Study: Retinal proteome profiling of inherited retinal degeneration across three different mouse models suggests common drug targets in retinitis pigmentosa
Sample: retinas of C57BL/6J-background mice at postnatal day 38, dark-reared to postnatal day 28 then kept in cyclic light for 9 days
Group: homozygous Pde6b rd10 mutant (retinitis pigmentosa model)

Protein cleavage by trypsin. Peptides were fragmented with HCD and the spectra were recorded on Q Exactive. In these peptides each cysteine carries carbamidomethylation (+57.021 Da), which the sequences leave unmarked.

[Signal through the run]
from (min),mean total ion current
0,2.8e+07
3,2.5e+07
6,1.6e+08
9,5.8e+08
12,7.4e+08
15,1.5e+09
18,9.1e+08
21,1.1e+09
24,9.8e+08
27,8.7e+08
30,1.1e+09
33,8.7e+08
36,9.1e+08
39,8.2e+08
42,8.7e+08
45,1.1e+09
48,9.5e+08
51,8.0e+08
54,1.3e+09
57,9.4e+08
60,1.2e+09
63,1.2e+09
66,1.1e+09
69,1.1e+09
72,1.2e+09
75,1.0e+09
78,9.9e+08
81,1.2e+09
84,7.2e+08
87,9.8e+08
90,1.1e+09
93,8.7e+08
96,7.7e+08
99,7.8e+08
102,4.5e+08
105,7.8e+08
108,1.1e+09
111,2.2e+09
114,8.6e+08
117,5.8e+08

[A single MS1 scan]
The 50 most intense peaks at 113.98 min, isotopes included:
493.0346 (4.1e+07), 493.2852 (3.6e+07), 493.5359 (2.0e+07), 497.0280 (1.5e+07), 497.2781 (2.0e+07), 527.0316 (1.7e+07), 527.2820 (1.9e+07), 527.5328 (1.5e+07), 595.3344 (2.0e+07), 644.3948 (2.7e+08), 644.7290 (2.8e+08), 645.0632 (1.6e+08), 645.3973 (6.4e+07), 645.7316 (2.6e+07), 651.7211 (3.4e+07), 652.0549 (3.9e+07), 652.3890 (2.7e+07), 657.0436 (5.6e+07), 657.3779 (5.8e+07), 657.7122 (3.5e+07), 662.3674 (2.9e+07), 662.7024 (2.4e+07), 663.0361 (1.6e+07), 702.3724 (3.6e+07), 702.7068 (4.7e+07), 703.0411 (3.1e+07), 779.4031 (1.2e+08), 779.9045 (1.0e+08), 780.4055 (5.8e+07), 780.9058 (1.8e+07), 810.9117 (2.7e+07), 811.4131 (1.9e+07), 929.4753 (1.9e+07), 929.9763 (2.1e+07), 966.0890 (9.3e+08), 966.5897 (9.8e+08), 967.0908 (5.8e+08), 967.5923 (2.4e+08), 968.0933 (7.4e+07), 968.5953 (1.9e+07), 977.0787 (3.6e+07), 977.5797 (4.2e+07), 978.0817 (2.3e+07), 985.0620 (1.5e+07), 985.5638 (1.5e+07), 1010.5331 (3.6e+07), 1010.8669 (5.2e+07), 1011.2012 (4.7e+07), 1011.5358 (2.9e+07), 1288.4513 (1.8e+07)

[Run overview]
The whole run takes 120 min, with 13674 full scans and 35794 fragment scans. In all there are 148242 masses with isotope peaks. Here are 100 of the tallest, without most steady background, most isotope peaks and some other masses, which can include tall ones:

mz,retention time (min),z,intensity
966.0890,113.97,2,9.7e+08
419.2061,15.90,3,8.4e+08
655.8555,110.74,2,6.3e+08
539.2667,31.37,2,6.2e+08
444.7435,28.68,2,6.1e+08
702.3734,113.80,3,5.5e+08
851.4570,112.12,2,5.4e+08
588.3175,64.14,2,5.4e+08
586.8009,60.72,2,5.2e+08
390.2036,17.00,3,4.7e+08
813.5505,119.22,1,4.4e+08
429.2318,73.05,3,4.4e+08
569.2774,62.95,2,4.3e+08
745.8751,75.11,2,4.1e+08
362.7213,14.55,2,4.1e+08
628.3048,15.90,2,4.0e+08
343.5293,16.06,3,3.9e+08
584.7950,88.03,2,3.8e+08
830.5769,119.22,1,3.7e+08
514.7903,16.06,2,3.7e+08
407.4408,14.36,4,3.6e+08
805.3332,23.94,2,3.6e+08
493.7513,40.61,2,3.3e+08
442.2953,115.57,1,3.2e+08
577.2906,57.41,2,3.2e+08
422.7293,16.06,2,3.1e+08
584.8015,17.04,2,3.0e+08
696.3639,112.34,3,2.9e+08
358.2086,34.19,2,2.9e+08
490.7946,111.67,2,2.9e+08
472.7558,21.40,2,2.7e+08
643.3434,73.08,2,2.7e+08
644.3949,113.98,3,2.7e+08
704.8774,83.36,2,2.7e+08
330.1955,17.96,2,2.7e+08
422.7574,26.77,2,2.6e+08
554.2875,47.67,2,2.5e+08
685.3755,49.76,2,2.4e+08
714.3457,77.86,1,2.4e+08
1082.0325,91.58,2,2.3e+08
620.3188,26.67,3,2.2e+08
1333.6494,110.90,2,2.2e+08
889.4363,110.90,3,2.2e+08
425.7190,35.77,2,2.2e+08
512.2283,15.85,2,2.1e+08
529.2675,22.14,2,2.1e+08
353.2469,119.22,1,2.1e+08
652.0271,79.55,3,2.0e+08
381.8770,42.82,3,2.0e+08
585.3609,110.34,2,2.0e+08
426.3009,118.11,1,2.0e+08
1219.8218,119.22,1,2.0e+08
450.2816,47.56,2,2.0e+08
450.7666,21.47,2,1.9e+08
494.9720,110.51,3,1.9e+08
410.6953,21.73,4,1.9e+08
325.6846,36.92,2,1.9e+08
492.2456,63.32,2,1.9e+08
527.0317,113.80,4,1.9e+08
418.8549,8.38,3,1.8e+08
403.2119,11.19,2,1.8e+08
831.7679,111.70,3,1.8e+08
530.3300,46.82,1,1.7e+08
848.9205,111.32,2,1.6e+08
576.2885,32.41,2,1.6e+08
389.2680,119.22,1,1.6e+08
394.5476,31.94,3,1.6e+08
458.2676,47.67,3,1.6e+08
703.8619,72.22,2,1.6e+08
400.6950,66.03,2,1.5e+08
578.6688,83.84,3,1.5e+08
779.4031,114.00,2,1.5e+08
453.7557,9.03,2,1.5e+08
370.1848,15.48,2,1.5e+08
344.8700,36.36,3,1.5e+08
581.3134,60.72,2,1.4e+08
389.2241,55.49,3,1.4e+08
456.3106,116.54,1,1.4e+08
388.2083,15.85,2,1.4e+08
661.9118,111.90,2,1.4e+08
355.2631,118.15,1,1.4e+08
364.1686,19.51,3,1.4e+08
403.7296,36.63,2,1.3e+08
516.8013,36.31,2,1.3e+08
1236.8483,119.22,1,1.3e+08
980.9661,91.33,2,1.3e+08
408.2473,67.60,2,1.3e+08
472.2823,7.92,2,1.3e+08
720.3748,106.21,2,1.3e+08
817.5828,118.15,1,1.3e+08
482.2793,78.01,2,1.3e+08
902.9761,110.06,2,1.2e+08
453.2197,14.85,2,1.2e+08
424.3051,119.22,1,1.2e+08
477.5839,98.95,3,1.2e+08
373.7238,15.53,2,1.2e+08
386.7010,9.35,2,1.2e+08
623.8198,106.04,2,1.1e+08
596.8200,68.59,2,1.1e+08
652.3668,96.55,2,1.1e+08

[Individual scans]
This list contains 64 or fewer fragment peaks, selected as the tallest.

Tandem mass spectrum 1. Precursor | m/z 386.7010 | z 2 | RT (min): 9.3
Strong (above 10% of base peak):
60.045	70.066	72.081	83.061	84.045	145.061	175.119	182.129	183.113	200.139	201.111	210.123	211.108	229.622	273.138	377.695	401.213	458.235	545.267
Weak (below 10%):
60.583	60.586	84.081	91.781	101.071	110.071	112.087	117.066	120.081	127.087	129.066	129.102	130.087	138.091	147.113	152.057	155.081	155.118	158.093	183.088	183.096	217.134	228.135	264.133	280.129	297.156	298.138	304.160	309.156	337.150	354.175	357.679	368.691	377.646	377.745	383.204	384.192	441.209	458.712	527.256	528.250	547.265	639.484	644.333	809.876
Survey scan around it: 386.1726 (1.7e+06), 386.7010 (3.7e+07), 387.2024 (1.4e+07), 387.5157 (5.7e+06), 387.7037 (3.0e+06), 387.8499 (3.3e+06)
Candidates:
1. QVSGPER (99%)
From: Alpha-crystallin B chain (Cryab, P23927)
Matched peaks: {"60.045": "Imm-S", "70.066": "Imm-P", "72.081": "Imm-V", "84.045": "Imm-E-H2O", "101.071": "a1+", "112.087": "Imm-R-NH3", "117.066": "internal SG-CO", "127.087": "internal GP-CO", "145.061": "internal SG", "155.081": "internal GP", "158.093": "y1-NH3+", "175.119": "y1+", "200.139": "a2+", "210.123": "b2-H2O+", "211.108": "b2-NH3+", "228.135": "b2+", "229.622": "y4++", "264.133": "y5-H2O++", "273.138": "y5++", "297.156": "b3-H2O+", "298.138": "b3-NH3+", "304.160": "y2+", "354.175": "b4-H2O+", "377.695": "precursor-H2O++", "383.204": "y3-H2O+", "384.192": "y3-NH3+", "401.213": "y3+", "441.209": "y4-NH3+", "458.235": "y4+", "527.256": "y5-H2O+", "545.267": "y5+", "644.333": "y6+"}

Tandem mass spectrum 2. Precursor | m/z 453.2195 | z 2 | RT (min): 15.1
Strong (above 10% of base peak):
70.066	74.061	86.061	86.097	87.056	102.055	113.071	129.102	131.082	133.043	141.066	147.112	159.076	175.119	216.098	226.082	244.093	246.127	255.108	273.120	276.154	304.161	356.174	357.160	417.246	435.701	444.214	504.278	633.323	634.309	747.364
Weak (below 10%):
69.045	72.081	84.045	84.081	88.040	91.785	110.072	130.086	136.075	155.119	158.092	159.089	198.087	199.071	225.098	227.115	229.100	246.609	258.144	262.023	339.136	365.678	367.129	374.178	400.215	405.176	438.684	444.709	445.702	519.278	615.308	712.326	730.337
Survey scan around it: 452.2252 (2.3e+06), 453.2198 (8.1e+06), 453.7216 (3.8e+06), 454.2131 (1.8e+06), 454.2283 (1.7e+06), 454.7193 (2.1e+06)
Candidates:
1. GTNESLER (99%)
From: Vimentin (Vim, P20152) (or a close relative)
Matched peaks: {"74.061": "Imm-T", "84.045": "Imm-E-H2O", "86.097": "Imm-L/I", "87.056": "Imm-N", "102.055": "Imm-E", "131.082": "a2+", "141.066": "b2-H2O+", "158.092": "y1-NH3+", "159.076": "b2+", "175.119": "y1+", "198.087": "internal TN-H2O", "216.098": "internal TN", "226.082": "internal NE-H2O", "244.093": "internal NE", "255.108": "b3-H2O+", "273.120": "b3+", "304.161": "y2+", "400.215": "y3-NH3+", "417.246": "y3+", "444.214": "precursor-H2O++", "444.709": "precursor-NH3++", "504.278": "y4+", "615.308": "y5-H2O+", "633.323": "y5+", "730.337": "y6-NH3+", "747.364": "y6+"}

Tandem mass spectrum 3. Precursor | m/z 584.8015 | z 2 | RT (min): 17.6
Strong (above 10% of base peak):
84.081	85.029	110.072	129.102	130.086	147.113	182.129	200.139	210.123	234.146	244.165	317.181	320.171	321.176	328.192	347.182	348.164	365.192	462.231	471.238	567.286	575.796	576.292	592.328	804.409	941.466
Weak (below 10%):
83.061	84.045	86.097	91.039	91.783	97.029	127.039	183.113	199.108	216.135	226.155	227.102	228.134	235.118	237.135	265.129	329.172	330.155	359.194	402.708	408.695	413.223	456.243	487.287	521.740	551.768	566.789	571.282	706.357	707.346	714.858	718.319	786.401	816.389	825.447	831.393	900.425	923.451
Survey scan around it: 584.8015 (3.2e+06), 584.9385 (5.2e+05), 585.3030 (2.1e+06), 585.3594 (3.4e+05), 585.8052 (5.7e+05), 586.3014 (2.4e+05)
Candidates:
1. QVHPDTGISSK (99%)
From: Histone H2B type 1-F/J/L (H2bc7, P10853) (or a close relative)
Matched peaks: {"84.045": "Imm-Q-NH3", "84.081": "Imm-K-NH3", "86.097": "Imm-L/I", "110.072": "Imm-H", "129.102": "y1-H2O+", "130.086": "y1-NH3+", "147.113": "y1+", "200.139": "a2+", "210.123": "b2-H2O+", "216.135": "y2-H2O+", "228.134": "b2+", "234.146": "y2+", "235.118": "internal HP", "237.135": "internal VH", "321.176": "y3+", "347.182": "b3-H2O+", "348.164": "b3-NH3+", "359.194": "internal TGIS", "365.192": "b3+", "402.708": "y8++", "462.231": "y9-H2O++", "471.238": "y9++", "575.796": "precursor-H2O++", "576.292": "precursor-NH3++", "592.328": "y6+", "718.319": "b7-NH3+", "786.401": "y8-H2O+", "804.409": "y8+", "831.393": "b8-NH3+", "923.451": "y9-H2O+", "941.466": "y9+"}

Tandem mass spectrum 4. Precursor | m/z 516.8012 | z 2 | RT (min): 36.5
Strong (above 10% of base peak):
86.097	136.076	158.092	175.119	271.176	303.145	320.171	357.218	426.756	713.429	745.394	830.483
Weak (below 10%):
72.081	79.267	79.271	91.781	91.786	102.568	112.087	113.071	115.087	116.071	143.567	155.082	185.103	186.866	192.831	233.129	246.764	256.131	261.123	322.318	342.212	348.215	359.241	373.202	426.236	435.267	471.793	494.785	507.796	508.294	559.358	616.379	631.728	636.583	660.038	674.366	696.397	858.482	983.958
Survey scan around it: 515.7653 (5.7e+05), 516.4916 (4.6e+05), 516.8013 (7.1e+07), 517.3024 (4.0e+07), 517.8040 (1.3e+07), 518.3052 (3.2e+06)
Candidates:
1. YRPGTVALR (99%)
From: Histone H3.3 (H3-3a, P84244) (or a close relative)
Matched peaks: {"72.081": "Imm-V", "86.097": "Imm-L/I", "112.087": "Imm-R-NH3", "136.076": "Imm-Y", "155.082": "internal PG", "158.092": "y1-NH3+", "175.119": "y1+", "256.131": "internal PGT", "271.176": "y2-NH3+", "303.145": "b2-NH3+", "320.171": "b2+", "342.212": "y3-NH3+", "348.215": "y7-H2O++", "357.218": "y7++", "359.241": "y3+", "373.202": "b7++", "426.236": "internal PGTVA", "426.756": "y8-NH3++", "435.267": "y8++", "507.796": "precursor-H2O++", "508.294": "precursor-NH3++", "559.358": "y5+", "616.379": "y6+", "674.366": "b6+", "696.397": "y7-NH3+", "713.429": "y7+", "745.394": "b7+", "830.483": "a8+", "858.482": "b8+"}

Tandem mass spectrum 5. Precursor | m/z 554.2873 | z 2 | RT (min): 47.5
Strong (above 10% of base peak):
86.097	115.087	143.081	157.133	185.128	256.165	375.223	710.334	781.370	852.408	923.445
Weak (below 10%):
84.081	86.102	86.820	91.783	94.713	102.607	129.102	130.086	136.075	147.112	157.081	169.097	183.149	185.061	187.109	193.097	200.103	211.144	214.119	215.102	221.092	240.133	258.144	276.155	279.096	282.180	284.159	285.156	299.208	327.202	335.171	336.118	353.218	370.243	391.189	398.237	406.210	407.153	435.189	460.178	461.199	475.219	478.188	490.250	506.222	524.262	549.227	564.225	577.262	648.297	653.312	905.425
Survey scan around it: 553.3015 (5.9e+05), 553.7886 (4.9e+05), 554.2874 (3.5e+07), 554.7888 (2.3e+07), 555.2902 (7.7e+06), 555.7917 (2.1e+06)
Candidates:
1. ALAAAGYDVEK (99%)
From: Histone H1.2 (H1-2, P15864) (or a close relative)
Matched peaks: {"84.081": "Imm-K-NH3", "86.097": "Imm-L/I", "115.087": "internal AA-CO", "129.102": "y1-H2O+", "130.086": "y1-NH3+", "136.075": "Imm-Y", "143.081": "internal AA", "147.112": "y1+", "157.133": "a2+", "185.128": "b2+", "187.109": "internal DV-CO", "193.097": "internal GY-CO", "200.103": "internal AAG", "214.119": "internal AAA", "215.102": "internal DV", "221.092": "internal GY", "256.165": "b3+", "258.144": "y2-H2O+", "276.155": "y2+", "279.096": "internal YD", "299.208": "a4+", "327.202": "b4+", "336.118": "internal GYD", "370.243": "a5+", "375.223": "y3+", "391.189": "y7++", "398.237": "b5+", "407.153": "internal AGYD", "435.189": "internal GYDV", "490.250": "y4+", "653.312": "y5+", "710.334": "y6+", "781.370": "y7+", "852.408": "y8+", "923.445": "y9+"}

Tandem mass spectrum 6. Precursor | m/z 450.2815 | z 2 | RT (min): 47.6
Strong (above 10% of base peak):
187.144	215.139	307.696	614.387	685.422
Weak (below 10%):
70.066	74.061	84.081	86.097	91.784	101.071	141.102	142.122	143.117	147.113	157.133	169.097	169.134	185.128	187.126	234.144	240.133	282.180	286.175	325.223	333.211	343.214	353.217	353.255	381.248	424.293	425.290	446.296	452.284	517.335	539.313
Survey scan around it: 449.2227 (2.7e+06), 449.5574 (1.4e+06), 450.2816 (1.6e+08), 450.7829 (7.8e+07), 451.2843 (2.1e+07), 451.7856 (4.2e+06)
Candidates:
1. TIAPALVSK (99%)
From: Alpha-enolase (Eno1, P17182)
Matched peaks: {"70.066": "Imm-P", "74.061": "a1+", "84.081": "Imm-K-NH3", "86.097": "Imm-L/I", "141.102": "internal AP-CO", "147.113": "y1+", "157.133": "internal IA-CO", "169.097": "internal AP", "185.128": "internal IA", "187.144": "a2+", "215.139": "b2+", "234.144": "y2+", "240.133": "internal APA", "282.180": "internal IAP", "286.175": "b3+", "307.696": "y6++", "333.211": "y3+", "343.214": "y7++", "353.217": "internal IAPA", "381.248": "internal PALV", "446.296": "y4+", "517.335": "y5+", "614.387": "y6+", "685.422": "y7+"}

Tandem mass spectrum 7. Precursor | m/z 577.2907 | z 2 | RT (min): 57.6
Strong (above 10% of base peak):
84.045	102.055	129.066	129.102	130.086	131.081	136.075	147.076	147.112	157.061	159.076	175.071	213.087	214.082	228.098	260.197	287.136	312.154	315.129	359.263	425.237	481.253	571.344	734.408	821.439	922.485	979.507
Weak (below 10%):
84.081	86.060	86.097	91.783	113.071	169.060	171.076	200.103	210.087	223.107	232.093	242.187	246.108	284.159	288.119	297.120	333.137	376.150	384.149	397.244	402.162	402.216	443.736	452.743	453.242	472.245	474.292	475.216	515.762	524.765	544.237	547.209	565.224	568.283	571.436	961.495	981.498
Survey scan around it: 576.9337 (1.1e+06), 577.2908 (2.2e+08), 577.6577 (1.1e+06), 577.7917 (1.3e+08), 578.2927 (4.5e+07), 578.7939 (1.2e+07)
Candidates:
1. SSGTSYPDVLK (99%)
From: Serine protease 1 (PRSS1, P00760, Bos taurus), a common contaminant
Matched peaks: {"84.081": "Imm-K-NH3", "86.097": "Imm-L/I", "129.102": "y1-H2O+", "130.086": "y1-NH3+", "131.081": "internal GT-CO", "136.075": "Imm-Y", "147.076": "a2+", "147.112": "y1+", "157.061": "b2-H2O+", "159.076": "internal GT", "175.071": "b2+", "213.087": "internal PD", "214.082": "b3-H2O+", "228.098": "internal SGT-H2O", "232.093": "b3+", "242.187": "y2-H2O+", "246.108": "internal SGT", "260.197": "y2+", "312.154": "internal PDV", "315.129": "b4-H2O+", "333.137": "b4+", "359.263": "y3+", "376.150": "internal YPD", "402.162": "b5-H2O+", "402.216": "y7-H2O++", "425.237": "internal PDVL", "452.743": "y8-H2O++", "474.292": "y4+", "475.216": "internal YPDV", "481.253": "y9-H2O++", "524.765": "y10-H2O++", "565.224": "b6-H2O+", "568.283": "precursor-H2O++", "571.344": "y5+", "734.408": "y6+", "821.439": "y7+", "922.485": "y8+", "961.495": "y9-H2O+", "979.507": "y9+"}

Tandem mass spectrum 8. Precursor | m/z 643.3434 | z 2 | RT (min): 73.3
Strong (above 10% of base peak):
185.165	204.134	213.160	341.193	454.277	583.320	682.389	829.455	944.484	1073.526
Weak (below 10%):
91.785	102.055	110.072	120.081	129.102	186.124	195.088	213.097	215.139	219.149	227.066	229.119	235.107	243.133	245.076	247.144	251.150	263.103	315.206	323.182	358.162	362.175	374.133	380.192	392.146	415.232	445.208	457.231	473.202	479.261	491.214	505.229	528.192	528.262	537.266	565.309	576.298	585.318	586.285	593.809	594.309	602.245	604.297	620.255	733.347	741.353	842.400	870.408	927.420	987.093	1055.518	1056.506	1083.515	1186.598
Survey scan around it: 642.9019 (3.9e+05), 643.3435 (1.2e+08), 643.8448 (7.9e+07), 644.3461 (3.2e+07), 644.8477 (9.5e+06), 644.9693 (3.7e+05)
Candidates:
1. VLEDFVEIHGK (99%)
From: Alpha-crystallin A chain (Cryaa, P24622)
Matched peaks: {"102.055": "Imm-E", "110.072": "Imm-H", "120.081": "Imm-F", "129.102": "y1-H2O+", "185.165": "a2+", "186.124": "y2-H2O+", "195.088": "internal HG", "204.134": "y2+", "213.160": "b2+", "215.139": "internal LE-CO", "219.149": "internal FV-CO", "227.066": "internal ED-H2O", "229.119": "internal VE", "235.107": "internal DF-CO", "243.133": "internal LE", "245.076": "internal ED", "247.144": "internal FV", "251.150": "internal IH", "263.103": "internal DF", "323.182": "y3-H2O+", "341.193": "y3+", "358.162": "internal LED", "374.133": "internal EDF-H2O", "380.192": "internal EIH", "392.146": "internal EDF", "415.232": "y7++", "454.277": "y4+", "457.231": "b4+", "479.261": "internal VEIH", "491.214": "internal EDFV", "505.229": "internal LEDF", "528.262": "y9-H2O++", "537.266": "y9++", "565.309": "y5-H2O+", "576.298": "a5+", "583.320": "y5+", "586.285": "b5-H2O+", "593.809": "y10++", "594.309": "y10++ 13C", "604.297": "b5+", "682.389": "y6+", "829.455": "y7+", "944.484": "y8+", "1055.518": "y9-H2O+", "1056.506": "y9-NH3+", "1073.526": "y9+"}

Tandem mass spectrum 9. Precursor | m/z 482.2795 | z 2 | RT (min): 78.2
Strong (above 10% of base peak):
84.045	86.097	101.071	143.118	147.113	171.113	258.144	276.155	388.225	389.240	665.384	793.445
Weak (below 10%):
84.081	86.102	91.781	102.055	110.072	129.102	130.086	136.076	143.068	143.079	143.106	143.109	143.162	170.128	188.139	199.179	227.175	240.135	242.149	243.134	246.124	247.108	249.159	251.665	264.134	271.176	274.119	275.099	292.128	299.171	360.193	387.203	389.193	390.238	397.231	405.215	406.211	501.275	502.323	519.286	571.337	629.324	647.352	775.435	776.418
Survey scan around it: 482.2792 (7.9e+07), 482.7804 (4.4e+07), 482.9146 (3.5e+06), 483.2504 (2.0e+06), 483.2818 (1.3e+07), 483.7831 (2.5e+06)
Candidates:
1. GLQYLLEK (99%)
From: Beta-crystallin B2 (Crybb2, P62696)
Matched peaks: {"84.045": "Imm-E-H2O", "84.081": "Imm-K-NH3", "86.097": "Imm-L/I", "101.071": "Imm-Q", "102.055": "Imm-E", "129.102": "y1-H2O+", "130.086": "y1-NH3+", "136.076": "Imm-Y", "143.118": "a2+", "147.113": "y1+", "171.113": "b2+", "199.179": "internal LL-CO", "227.175": "internal LL", "242.149": "internal LQ", "243.134": "internal LE", "251.665": "y4++", "258.144": "y2-H2O+", "264.134": "internal QY-CO", "271.176": "a3+", "276.155": "y2+", "292.128": "internal QY", "299.171": "b3+", "388.225": "y6-H2O++", "389.240": "y3+", "390.238": "internal YLL", "405.215": "internal LQY", "502.323": "y4+", "665.384": "y5+", "775.435": "y6-H2O+", "776.418": "y6-NH3+", "793.445": "y6+"}

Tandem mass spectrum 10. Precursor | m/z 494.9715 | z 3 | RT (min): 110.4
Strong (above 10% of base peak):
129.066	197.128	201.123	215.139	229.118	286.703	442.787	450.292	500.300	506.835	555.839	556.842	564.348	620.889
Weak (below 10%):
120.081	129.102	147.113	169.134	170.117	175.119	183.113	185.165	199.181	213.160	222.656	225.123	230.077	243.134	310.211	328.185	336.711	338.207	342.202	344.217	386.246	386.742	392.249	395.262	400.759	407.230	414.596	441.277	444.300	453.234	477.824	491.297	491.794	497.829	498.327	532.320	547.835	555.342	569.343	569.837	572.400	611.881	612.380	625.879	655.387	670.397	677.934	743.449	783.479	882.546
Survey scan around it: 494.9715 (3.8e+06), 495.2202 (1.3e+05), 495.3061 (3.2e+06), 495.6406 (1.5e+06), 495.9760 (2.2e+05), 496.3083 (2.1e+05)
Candidates:
1. EIIDLVLDRIRK (99%)
From: Tubulin alpha-1A chain (Tuba1a, P68369) (or a close relative)
Matched peaks: {"129.102": "y1-H2O+", "147.113": "y1+", "185.165": "internal LV-CO", "201.123": "internal ID-CO", "213.160": "internal LV", "215.139": "a2+", "225.123": "b2-H2O+", "229.118": "internal ID", "243.134": "b2+", "286.703": "y4++", "328.185": "internal DLV", "338.207": "b3-H2O+", "342.202": "internal IID", "344.217": "y5++", "392.249": "y6-NH3++", "400.759": "y6++", "450.292": "y7++", "453.234": "b4-H2O+", "497.829": "y8-H2O++", "506.835": "y8++", "555.342": "y9-H2O++", "555.839": "y9-NH3++", "564.348": "y9++", "572.400": "y4+", "611.881": "y10-H2O++", "612.380": "y10-NH3++", "620.889": "y10++", "670.397": "y5-NH3+", "783.479": "y6-NH3+", "882.546": "y7-NH3+"}

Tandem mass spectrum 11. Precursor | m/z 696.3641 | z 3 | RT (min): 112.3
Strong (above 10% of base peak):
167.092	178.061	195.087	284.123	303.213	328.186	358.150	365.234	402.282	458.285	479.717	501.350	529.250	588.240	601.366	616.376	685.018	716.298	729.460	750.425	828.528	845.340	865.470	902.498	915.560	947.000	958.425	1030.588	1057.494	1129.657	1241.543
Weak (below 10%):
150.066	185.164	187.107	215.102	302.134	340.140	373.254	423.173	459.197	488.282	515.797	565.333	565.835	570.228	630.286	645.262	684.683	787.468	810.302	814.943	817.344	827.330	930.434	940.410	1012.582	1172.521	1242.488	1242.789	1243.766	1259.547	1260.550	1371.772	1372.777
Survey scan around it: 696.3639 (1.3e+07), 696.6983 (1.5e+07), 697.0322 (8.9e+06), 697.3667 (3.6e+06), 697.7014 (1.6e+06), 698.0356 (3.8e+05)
Candidates:
1. GHYTEGAELVDSVLDVVRK (99%)
From: Tubulin beta-4B chain (Tubb4b, P68372) (or a close relative)
Matched peaks: {"167.092": "a2+", "187.107": "internal SV", "195.087": "b2+", "215.102": "internal VD", "284.123": "internal VDS-H2O", "302.134": "internal VDS", "303.213": "y2+", "328.186": "internal LVD", "340.140": "b3-H2O+", "358.150": "b3+", "365.234": "y6++", "402.282": "y3+", "423.173": "b8++", "458.285": "y8++", "459.197": "b4+", "479.717": "b9++", "501.350": "y4+", "515.797": "y9++", "529.250": "b10++", "565.333": "y10++", "565.835": "y10++ 13C", "570.228": "b5-H2O+", "588.240": "b5+", "616.376": "y5+", "645.262": "b6+", "716.298": "b7+", "729.460": "y6+", "750.425": "y14++", "814.943": "y15++", "817.344": "a8+", "827.330": "b8-H2O+", "828.528": "y7+", "845.340": "b8+", "865.470": "y16++", "915.560": "y8+", "930.434": "a9+", "940.410": "b9-H2O+", "947.000": "y17++", "958.425": "b9+", "1012.582": "y9-H2O+", "1030.588": "y9+", "1057.494": "b10+", "1129.657": "y10+", "1172.521": "b11+", "1241.543": "b12-H2O+", "1259.547": "b12+", "1260.550": "b12+ 13C", "1371.772": "y12+", "1372.777": "y12+ 13C"}

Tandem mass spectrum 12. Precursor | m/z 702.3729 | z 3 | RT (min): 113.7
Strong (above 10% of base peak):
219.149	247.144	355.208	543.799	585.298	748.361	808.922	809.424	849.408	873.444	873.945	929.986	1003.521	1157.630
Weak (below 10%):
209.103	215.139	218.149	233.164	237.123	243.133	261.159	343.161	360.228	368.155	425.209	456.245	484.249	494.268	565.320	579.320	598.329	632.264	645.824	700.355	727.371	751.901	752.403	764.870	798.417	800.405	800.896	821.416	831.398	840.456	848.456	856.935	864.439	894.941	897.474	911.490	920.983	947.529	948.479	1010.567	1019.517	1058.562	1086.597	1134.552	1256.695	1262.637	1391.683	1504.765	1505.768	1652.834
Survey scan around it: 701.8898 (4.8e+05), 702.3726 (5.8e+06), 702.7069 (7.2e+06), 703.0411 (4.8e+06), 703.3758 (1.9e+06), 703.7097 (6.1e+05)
Candidates:
1. VFLENVIRDAVTYTEHAK (99%)
From: Histone H4 (H4c1, P62806)
Matched peaks: {"209.103": "internal HA", "215.139": "internal LE-CO", "218.149": "y2+", "219.149": "a2+", "233.164": "internal FL-CO", "243.133": "internal LE", "247.144": "b2+", "261.159": "internal FL", "343.161": "internal ENV", "355.208": "y3+", "360.228": "b3+", "368.155": "internal TEH", "425.209": "y7++", "456.245": "internal LENV", "484.249": "y4+", "543.799": "b9++", "579.320": "b10++", "585.298": "y5+", "645.824": "y11++", "748.361": "y6+", "751.901": "y13++", "752.403": "y13++ 13C", "800.405": "y14-NH3++", "808.922": "y14++", "809.424": "y14++ 13C", "831.398": "y7-H2O+", "849.408": "y7+", "864.439": "y15-H2O++", "873.444": "y15++", "873.945": "y15++ 13C", "920.983": "y16-H2O++", "929.986": "y16++", "948.479": "y8+", "1003.521": "y17++", "1019.517": "y9+", "1086.597": "b9+", "1134.552": "y10+", "1157.630": "b10+", "1256.695": "b11+"}

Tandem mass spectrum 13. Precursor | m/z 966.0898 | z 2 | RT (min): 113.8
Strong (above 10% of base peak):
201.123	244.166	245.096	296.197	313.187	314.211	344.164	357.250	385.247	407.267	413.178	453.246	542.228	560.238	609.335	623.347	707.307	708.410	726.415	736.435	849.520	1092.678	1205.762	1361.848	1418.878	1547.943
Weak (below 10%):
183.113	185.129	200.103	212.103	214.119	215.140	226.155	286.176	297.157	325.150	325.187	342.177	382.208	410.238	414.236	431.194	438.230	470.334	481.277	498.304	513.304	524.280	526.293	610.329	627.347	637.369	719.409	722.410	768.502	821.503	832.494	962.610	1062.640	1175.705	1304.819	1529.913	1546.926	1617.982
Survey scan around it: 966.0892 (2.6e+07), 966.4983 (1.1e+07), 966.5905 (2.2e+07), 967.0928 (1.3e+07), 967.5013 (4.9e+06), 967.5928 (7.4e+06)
Candidates:
1. VTIAQGGVLPNIQAVLLPK (99%)
From: Histone H2AX (H2ax, P27661) (or a close relative)
Matched peaks: {"183.113": "b2-H2O+", "185.129": "internal IA", "200.103": "internal AQ", "201.123": "b2+", "212.103": "internal PN", "214.119": "internal GGV", "215.140": "internal TI", "226.155": "y2-H2O+", "244.166": "y2+", "286.176": "internal TIA", "296.197": "b3-H2O+", "313.187": "internal IAQ", "314.211": "b3+", "325.187": "internal LPN", "342.177": "internal QGGV", "357.250": "y3+", "385.247": "b4+", "414.236": "internal TIAQ", "453.246": "internal PNIQ", "470.334": "y4+", "513.304": "b5+", "524.280": "internal PNIQA", "609.335": "b7-H2O+", "623.347": "internal PNIQAV", "627.347": "b7+", "708.410": "b8-H2O+", "726.415": "b8+", "768.502": "y7+", "1092.678": "y10+", "1205.762": "y11+", "1304.819": "y12+", "1361.848": "y13+", "1418.878": "y14+", "1529.913": "y15-NH3+", "1546.926": "y15+", "1617.982": "y16+"}

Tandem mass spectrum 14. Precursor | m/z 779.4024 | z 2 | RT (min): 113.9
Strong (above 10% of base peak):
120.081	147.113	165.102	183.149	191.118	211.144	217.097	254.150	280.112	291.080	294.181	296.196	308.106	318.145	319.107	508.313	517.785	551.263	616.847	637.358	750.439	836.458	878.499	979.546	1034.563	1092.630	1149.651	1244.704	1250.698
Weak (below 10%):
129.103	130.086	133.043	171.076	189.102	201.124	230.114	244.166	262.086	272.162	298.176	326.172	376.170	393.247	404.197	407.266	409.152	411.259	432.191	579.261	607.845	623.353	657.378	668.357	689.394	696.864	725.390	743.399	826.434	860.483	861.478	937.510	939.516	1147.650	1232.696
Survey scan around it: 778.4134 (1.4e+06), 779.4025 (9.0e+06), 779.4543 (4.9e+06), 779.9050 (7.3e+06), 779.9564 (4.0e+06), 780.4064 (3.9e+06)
Candidates:
1. FCTGLTQIETLFK (99%)
From: Creatine kinase B-type (Ckb, Q04447)
Matched peaks: {"120.081": "Imm-F", "129.103": "y1-H2O+", "130.086": "y1-NH3+", "133.043": "Imm-C(cam)", "147.113": "y1+", "230.114": "internal TQ", "254.150": "internal TGL-H2O", "262.086": "internal CT", "272.162": "internal TGL", "280.112": "a2+", "294.181": "y2+", "308.106": "b2+", "319.107": "internal CTG", "407.266": "y3+", "409.152": "b3+", "432.191": "internal CTGL", "508.313": "y4+", "551.263": "a5+", "579.261": "b5+", "616.847": "y11-H2O++", "637.358": "y5+", "696.864": "y12-H2O++", "750.439": "y6+", "860.483": "y7-H2O+", "861.478": "y7-NH3+", "878.499": "y7+", "979.546": "y8+", "1092.630": "y9+", "1149.651": "y10+", "1232.696": "y11-H2O+", "1250.698": "y11+"}
Probable second peptide in the scan: ISLPLPTFSSLNLR [z=2] - b2+ 201.124, b4+ 411.259, y6+ 689.394, y7+ 836.458, y8+ 937.510, y9+ 1034.563, y10+ 1147.650, y11+ 1244.704

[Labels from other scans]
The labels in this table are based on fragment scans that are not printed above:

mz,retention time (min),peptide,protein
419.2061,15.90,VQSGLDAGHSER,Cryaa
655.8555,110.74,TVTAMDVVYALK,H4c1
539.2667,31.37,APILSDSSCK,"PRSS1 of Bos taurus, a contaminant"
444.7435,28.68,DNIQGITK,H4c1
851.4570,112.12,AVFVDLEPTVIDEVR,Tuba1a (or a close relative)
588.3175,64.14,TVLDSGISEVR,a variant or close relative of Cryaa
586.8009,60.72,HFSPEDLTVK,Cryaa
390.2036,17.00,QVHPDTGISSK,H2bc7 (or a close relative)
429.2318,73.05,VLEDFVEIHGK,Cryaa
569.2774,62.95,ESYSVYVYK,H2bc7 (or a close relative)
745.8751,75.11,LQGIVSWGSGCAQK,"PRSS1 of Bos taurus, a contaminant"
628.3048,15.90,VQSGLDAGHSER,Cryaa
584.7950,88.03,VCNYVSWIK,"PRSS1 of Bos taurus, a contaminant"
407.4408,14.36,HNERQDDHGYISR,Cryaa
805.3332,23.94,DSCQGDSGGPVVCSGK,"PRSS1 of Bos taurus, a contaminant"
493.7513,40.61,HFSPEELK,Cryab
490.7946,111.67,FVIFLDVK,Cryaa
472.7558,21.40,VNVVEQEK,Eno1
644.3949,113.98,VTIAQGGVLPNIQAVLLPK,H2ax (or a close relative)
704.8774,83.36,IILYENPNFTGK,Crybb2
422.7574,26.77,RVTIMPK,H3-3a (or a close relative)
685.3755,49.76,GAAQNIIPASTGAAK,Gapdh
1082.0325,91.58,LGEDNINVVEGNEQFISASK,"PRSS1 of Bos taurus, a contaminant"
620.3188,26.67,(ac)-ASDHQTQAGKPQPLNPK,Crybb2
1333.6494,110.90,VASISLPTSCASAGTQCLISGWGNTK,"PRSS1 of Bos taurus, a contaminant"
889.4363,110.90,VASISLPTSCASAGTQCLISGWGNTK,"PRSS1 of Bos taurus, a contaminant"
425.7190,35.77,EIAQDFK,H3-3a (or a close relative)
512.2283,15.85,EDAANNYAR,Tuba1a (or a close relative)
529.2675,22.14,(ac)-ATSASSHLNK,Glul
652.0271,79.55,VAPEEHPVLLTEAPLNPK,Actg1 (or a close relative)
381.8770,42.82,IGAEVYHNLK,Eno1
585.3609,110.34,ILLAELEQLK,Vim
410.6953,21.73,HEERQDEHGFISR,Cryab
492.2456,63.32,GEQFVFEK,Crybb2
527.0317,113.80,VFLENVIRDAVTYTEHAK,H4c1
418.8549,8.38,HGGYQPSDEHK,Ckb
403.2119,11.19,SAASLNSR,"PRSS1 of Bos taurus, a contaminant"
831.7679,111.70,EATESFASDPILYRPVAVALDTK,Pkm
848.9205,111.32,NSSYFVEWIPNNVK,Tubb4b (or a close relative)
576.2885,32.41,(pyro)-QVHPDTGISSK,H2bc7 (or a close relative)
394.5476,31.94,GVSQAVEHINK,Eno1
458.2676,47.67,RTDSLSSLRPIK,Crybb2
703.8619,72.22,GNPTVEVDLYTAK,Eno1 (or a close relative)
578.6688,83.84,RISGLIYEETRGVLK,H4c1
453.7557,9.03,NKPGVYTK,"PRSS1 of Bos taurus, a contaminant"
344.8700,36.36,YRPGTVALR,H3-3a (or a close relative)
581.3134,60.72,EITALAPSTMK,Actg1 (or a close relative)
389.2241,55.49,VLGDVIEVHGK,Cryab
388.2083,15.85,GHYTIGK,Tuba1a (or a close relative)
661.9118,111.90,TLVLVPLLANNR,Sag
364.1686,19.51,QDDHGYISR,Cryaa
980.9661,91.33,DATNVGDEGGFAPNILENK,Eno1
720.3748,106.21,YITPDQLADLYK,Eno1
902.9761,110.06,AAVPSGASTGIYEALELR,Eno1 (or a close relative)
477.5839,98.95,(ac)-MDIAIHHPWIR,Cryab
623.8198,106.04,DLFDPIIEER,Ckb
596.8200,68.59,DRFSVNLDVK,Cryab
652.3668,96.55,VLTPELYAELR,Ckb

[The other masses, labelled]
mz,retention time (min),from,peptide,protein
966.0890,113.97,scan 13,VTIAQGGVLPNIQAVLLPK,H2ax (or a close relative)
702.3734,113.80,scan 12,VFLENVIRDAVTYTEHAK,H4c1
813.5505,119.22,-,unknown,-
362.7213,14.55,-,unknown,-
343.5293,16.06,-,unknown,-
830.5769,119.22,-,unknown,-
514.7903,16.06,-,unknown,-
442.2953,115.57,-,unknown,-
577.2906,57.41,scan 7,SSGTSYPDVLK,"PRSS1 of Bos taurus, a contaminant"
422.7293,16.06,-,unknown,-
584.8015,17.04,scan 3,QVHPDTGISSK,H2bc7 (or a close relative)
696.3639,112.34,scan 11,GHYTEGAELVDSVLDVVRK,Tubb4b (or a close relative)
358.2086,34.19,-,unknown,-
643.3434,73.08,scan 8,VLEDFVEIHGK,Cryaa
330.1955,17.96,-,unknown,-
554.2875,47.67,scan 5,ALAAAGYDVEK,H1-2 (or a close relative)
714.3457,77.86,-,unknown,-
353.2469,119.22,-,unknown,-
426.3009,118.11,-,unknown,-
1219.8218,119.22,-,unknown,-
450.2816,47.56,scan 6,TIAPALVSK,Eno1
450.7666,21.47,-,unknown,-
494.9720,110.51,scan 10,EIIDLVLDRIRK,Tuba1a (or a close relative)
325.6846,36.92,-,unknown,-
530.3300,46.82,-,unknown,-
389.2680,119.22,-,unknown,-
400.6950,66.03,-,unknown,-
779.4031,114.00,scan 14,FCTGLTQIETLFK,Ckb
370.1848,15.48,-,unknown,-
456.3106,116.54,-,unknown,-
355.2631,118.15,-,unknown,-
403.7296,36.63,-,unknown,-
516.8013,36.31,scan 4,YRPGTVALR,H3-3a (or a close relative)
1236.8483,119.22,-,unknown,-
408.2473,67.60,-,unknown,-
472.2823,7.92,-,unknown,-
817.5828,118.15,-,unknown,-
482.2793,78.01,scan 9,GLQYLLEK,Crybb2
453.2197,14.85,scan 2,GTNESLER,Vim (or a close relative)
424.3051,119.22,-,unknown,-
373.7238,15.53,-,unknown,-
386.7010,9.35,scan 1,QVSGPER,Cryab

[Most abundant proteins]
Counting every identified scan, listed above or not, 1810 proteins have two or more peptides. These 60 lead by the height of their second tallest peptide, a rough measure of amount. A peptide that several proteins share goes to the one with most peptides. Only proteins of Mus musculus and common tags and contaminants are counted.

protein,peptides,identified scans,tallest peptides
"Histone H2AX (H2ax, P27661)",13,50,9.7e+08 7.7e+08 3.3e+08
"Histone H4 (H4c1, P62806)",17,96,6.3e+08 6.1e+08 5.5e+08
"Histone H2B type 1-F/J/L (H2bc7, P10853) (or a close relative)",15,55,7.4e+08 5.7e+08 4.7e+08
"Alpha-crystallin A chain (Cryaa, P24622)",23,143,8.4e+08 5.4e+08 5.2e+08
"Serine protease 1 (PRSS1, P00760, Bos taurus), a common contaminant",40,202,6.2e+08 4.1e+08 3.8e+08
"Glyceraldehyde-3-phosphate dehydrogenase (Gapdh, P16858)",35,169,2.9e+08 2.4e+08 1.1e+08
"Histone H3.3 (H3-3a, P84244) (or a close relative)",16,38,2.6e+08 2.4e+08 2.2e+08
"Beta-crystallin B2 (Crybb2, P62696)",27,136,2.7e+08 2.2e+08 1.9e+08
"Tubulin alpha-1A chain (Tuba1a, P68369) (or a close relative)",33,123,5.4e+08 2.1e+08 1.9e+08
"Alpha-enolase (Eno1, P17182)",38,206,2.7e+08 2.0e+08 2.0e+08
"Actin, cytoplasmic 2 (Actg1, P63260)",36,176,2.4e+08 2.0e+08 1.7e+08
"Alpha-crystallin B chain (Cryab, P23927)",28,136,3.3e+08 1.9e+08 1.4e+08
"Tubulin beta-4B chain (Tubb4b, P68372)",37,192,2.9e+08 1.6e+08 9.9e+07
"Creatine kinase B-type (Ckb, Q04447)",23,118,1.8e+08 1.5e+08 1.1e+08
"Vimentin (Vim, P20152)",57,168,2.0e+08 1.2e+08 1.1e+08
"Histone H1.2 (H1-2, P15864)",8,19,2.5e+08 1.2e+08 1.1e+08
"S-arrestin (Sag, P20443)",25,82,1.4e+08 1.1e+08 7.2e+07
"Hemoglobin subunit beta-1 (Hbb-b1, P02088)",13,62,1.0e+08 9.9e+07 8.4e+07
"Peptidyl-prolyl cis-trans isomerase A (Ppia, P17742)",11,51,1.0e+08 9.0e+07 8.3e+07
"Hemoglobin subunit alpha (Hba, P01942)",12,46,9.0e+07 9.0e+07 8.9e+07
"Triosephosphate isomerase (Tpi1, P17751)",20,65,2.0e+08 8.7e+07 6.6e+07
"Calmodulin-1 (Calm1, P0DP26)",9,20,9.0e+07 8.6e+07 6.3e+07
"Pyruvate kinase PKM (Pkm, P52480)",47,146,1.8e+08 7.4e+07 6.8e+07
"Phosphoglycerate kinase 1 (Pgk1, P09411)",28,103,1.0e+08 7.4e+07 5.9e+07
"L-lactate dehydrogenase A chain (Ldha, P06151)",24,71,7.8e+07 6.9e+07 5.9e+07
"Fructose-bisphosphate aldolase A (Aldoa, P05064)",23,75,7.4e+07 6.7e+07 6.5e+07
"Protease 1 (P15636, Achromobacter lyticus), a common contaminant",20,54,1.0e+08 6.4e+07 5.5e+07
"Albumin (Alb, P07724)",41,128,6.5e+07 6.0e+07 4.6e+07
"Ubiquitin-ribosomal protein eS31 fusion protein (Rps27a, P62983)",7,56,9.6e+07 6.0e+07 4.0e+07
"Phosphoglycerate mutase 1 (Pgam1, Q9DBJ1)",17,53,8.1e+07 6.0e+07 4.1e+07
"Beta-A3/A1 crystallin protein (Cryba1, Q9QXC6)",5,26,7.3e+07 6.0e+07 1.5e+07
"ATP synthase F(1) complex catalytic subunit beta, mitochondrial (Atp5f1b, P56480)",24,88,6.3e+07 5.7e+07 5.2e+07
"Elongation factor 1-alpha 1 (Eef1a1, P10126)",26,70,5.6e+07 5.6e+07 4.3e+07
"Beta-synuclein (Sncb, Q91ZZ3)",8,16,8.0e+07 5.6e+07 4.9e+07
"Fructose-bisphosphate aldolase C (Aldoc, P05063)",33,60,5.9e+07 5.5e+07 3.6e+07
"14-3-3 protein epsilon (Ywhae, P62259)",16,43,5.9e+07 5.5e+07 2.9e+07
"Glutamine synthetase (Glul, P15105)",24,74,2.1e+08 5.4e+07 5.1e+07
"14-3-3 protein gamma (Ywhag, P61982)",19,33,6.7e+07 5.3e+07 3.0e+07
"ADP/ATP translocase 1 (Slc25a4, P48962)",26,60,8.1e+07 5.2e+07 3.5e+07
"Carbonic anhydrase 2 (Ca2, P00920)",13,42,8.4e+07 4.6e+07 3.4e+07
"Transketolase (Tkt, P40142)",29,74,5.2e+07 4.5e+07 3.2e+07
"Beta-crystallin A1 (Cryba1, P02525)",17,58,1.4e+08 4.4e+07 2.8e+07
"Protein MGARP (Mgarp, Q8VI64)",5,7,9.6e+07 4.4e+07 3.8e+07
"Tubulin beta-5 chain (Tubb5, P99024)",4,13,8.1e+07 4.3e+07 4.2e+07
"Beta-crystallin B3 (Crybb3, Q9JJU9)",26,66,9.1e+07 4.2e+07 3.6e+07
"ATP synthase F(1) complex subunit alpha, mitochondrial (Atp5f1a, Q03265)",37,88,4.2e+07 4.1e+07 3.6e+07
"Tubulin beta-2A chain (Tubb2a, Q7TMM9)",10,52,5.5e+07 4.1e+07 4.0e+07
"Dihydropyrimidinase-related protein 2 (Dpysl2, O08553)",34,101,4.2e+07 4.0e+07 3.1e+07
"Malate dehydrogenase, mitochondrial (Mdh2, P08249)",21,47,5.2e+07 4.0e+07 3.6e+07
"Protein S100-A9 (S100a9, P31725)",10,37,5.1e+07 4.0e+07 3.2e+07
"Malate dehydrogenase, cytoplasmic (Mdh1, P14152)",14,33,4.4e+07 4.0e+07 3.6e+07
"Heat shock protein HSP 90-alpha (Hsp90aa1, P07901)",42,96,5.0e+07 3.9e+07 3.4e+07
"Gamma-crystallin C (Crygc, Q61597)",17,43,7.9e+07 3.9e+07 2.2e+07
"Brain acid soluble protein 1 (Basp1, Q91XV3)",14,35,7.1e+07 3.9e+07 3.4e+07
"Heterogeneous nuclear ribonucleoproteins A2/B1 (Hnrnpa2b1, O88569)",29,69,3.9e+07 3.8e+07 3.1e+07
"Histone H1.4 (H1-4, P43274)",2,9,1.1e+08 3.8e+07
"Sodium/potassium-transporting ATPase subunit alpha-3 (Atp1a3, Q6PIC6)",50,135,5.2e+07 3.7e+07 3.1e+07
"Heat shock cognate 71 kDa protein (Hspa8, P63017)",40,127,3.7e+07 3.7e+07 3.6e+07
"Histone H1.5 (H1-5, P43276)",5,11,3.8e+07 3.7e+07 3.0e+07
"Glial fibrillary acidic protein (Gfap, P03995)",39,77,4.4e+07 3.6e+07 3.3e+07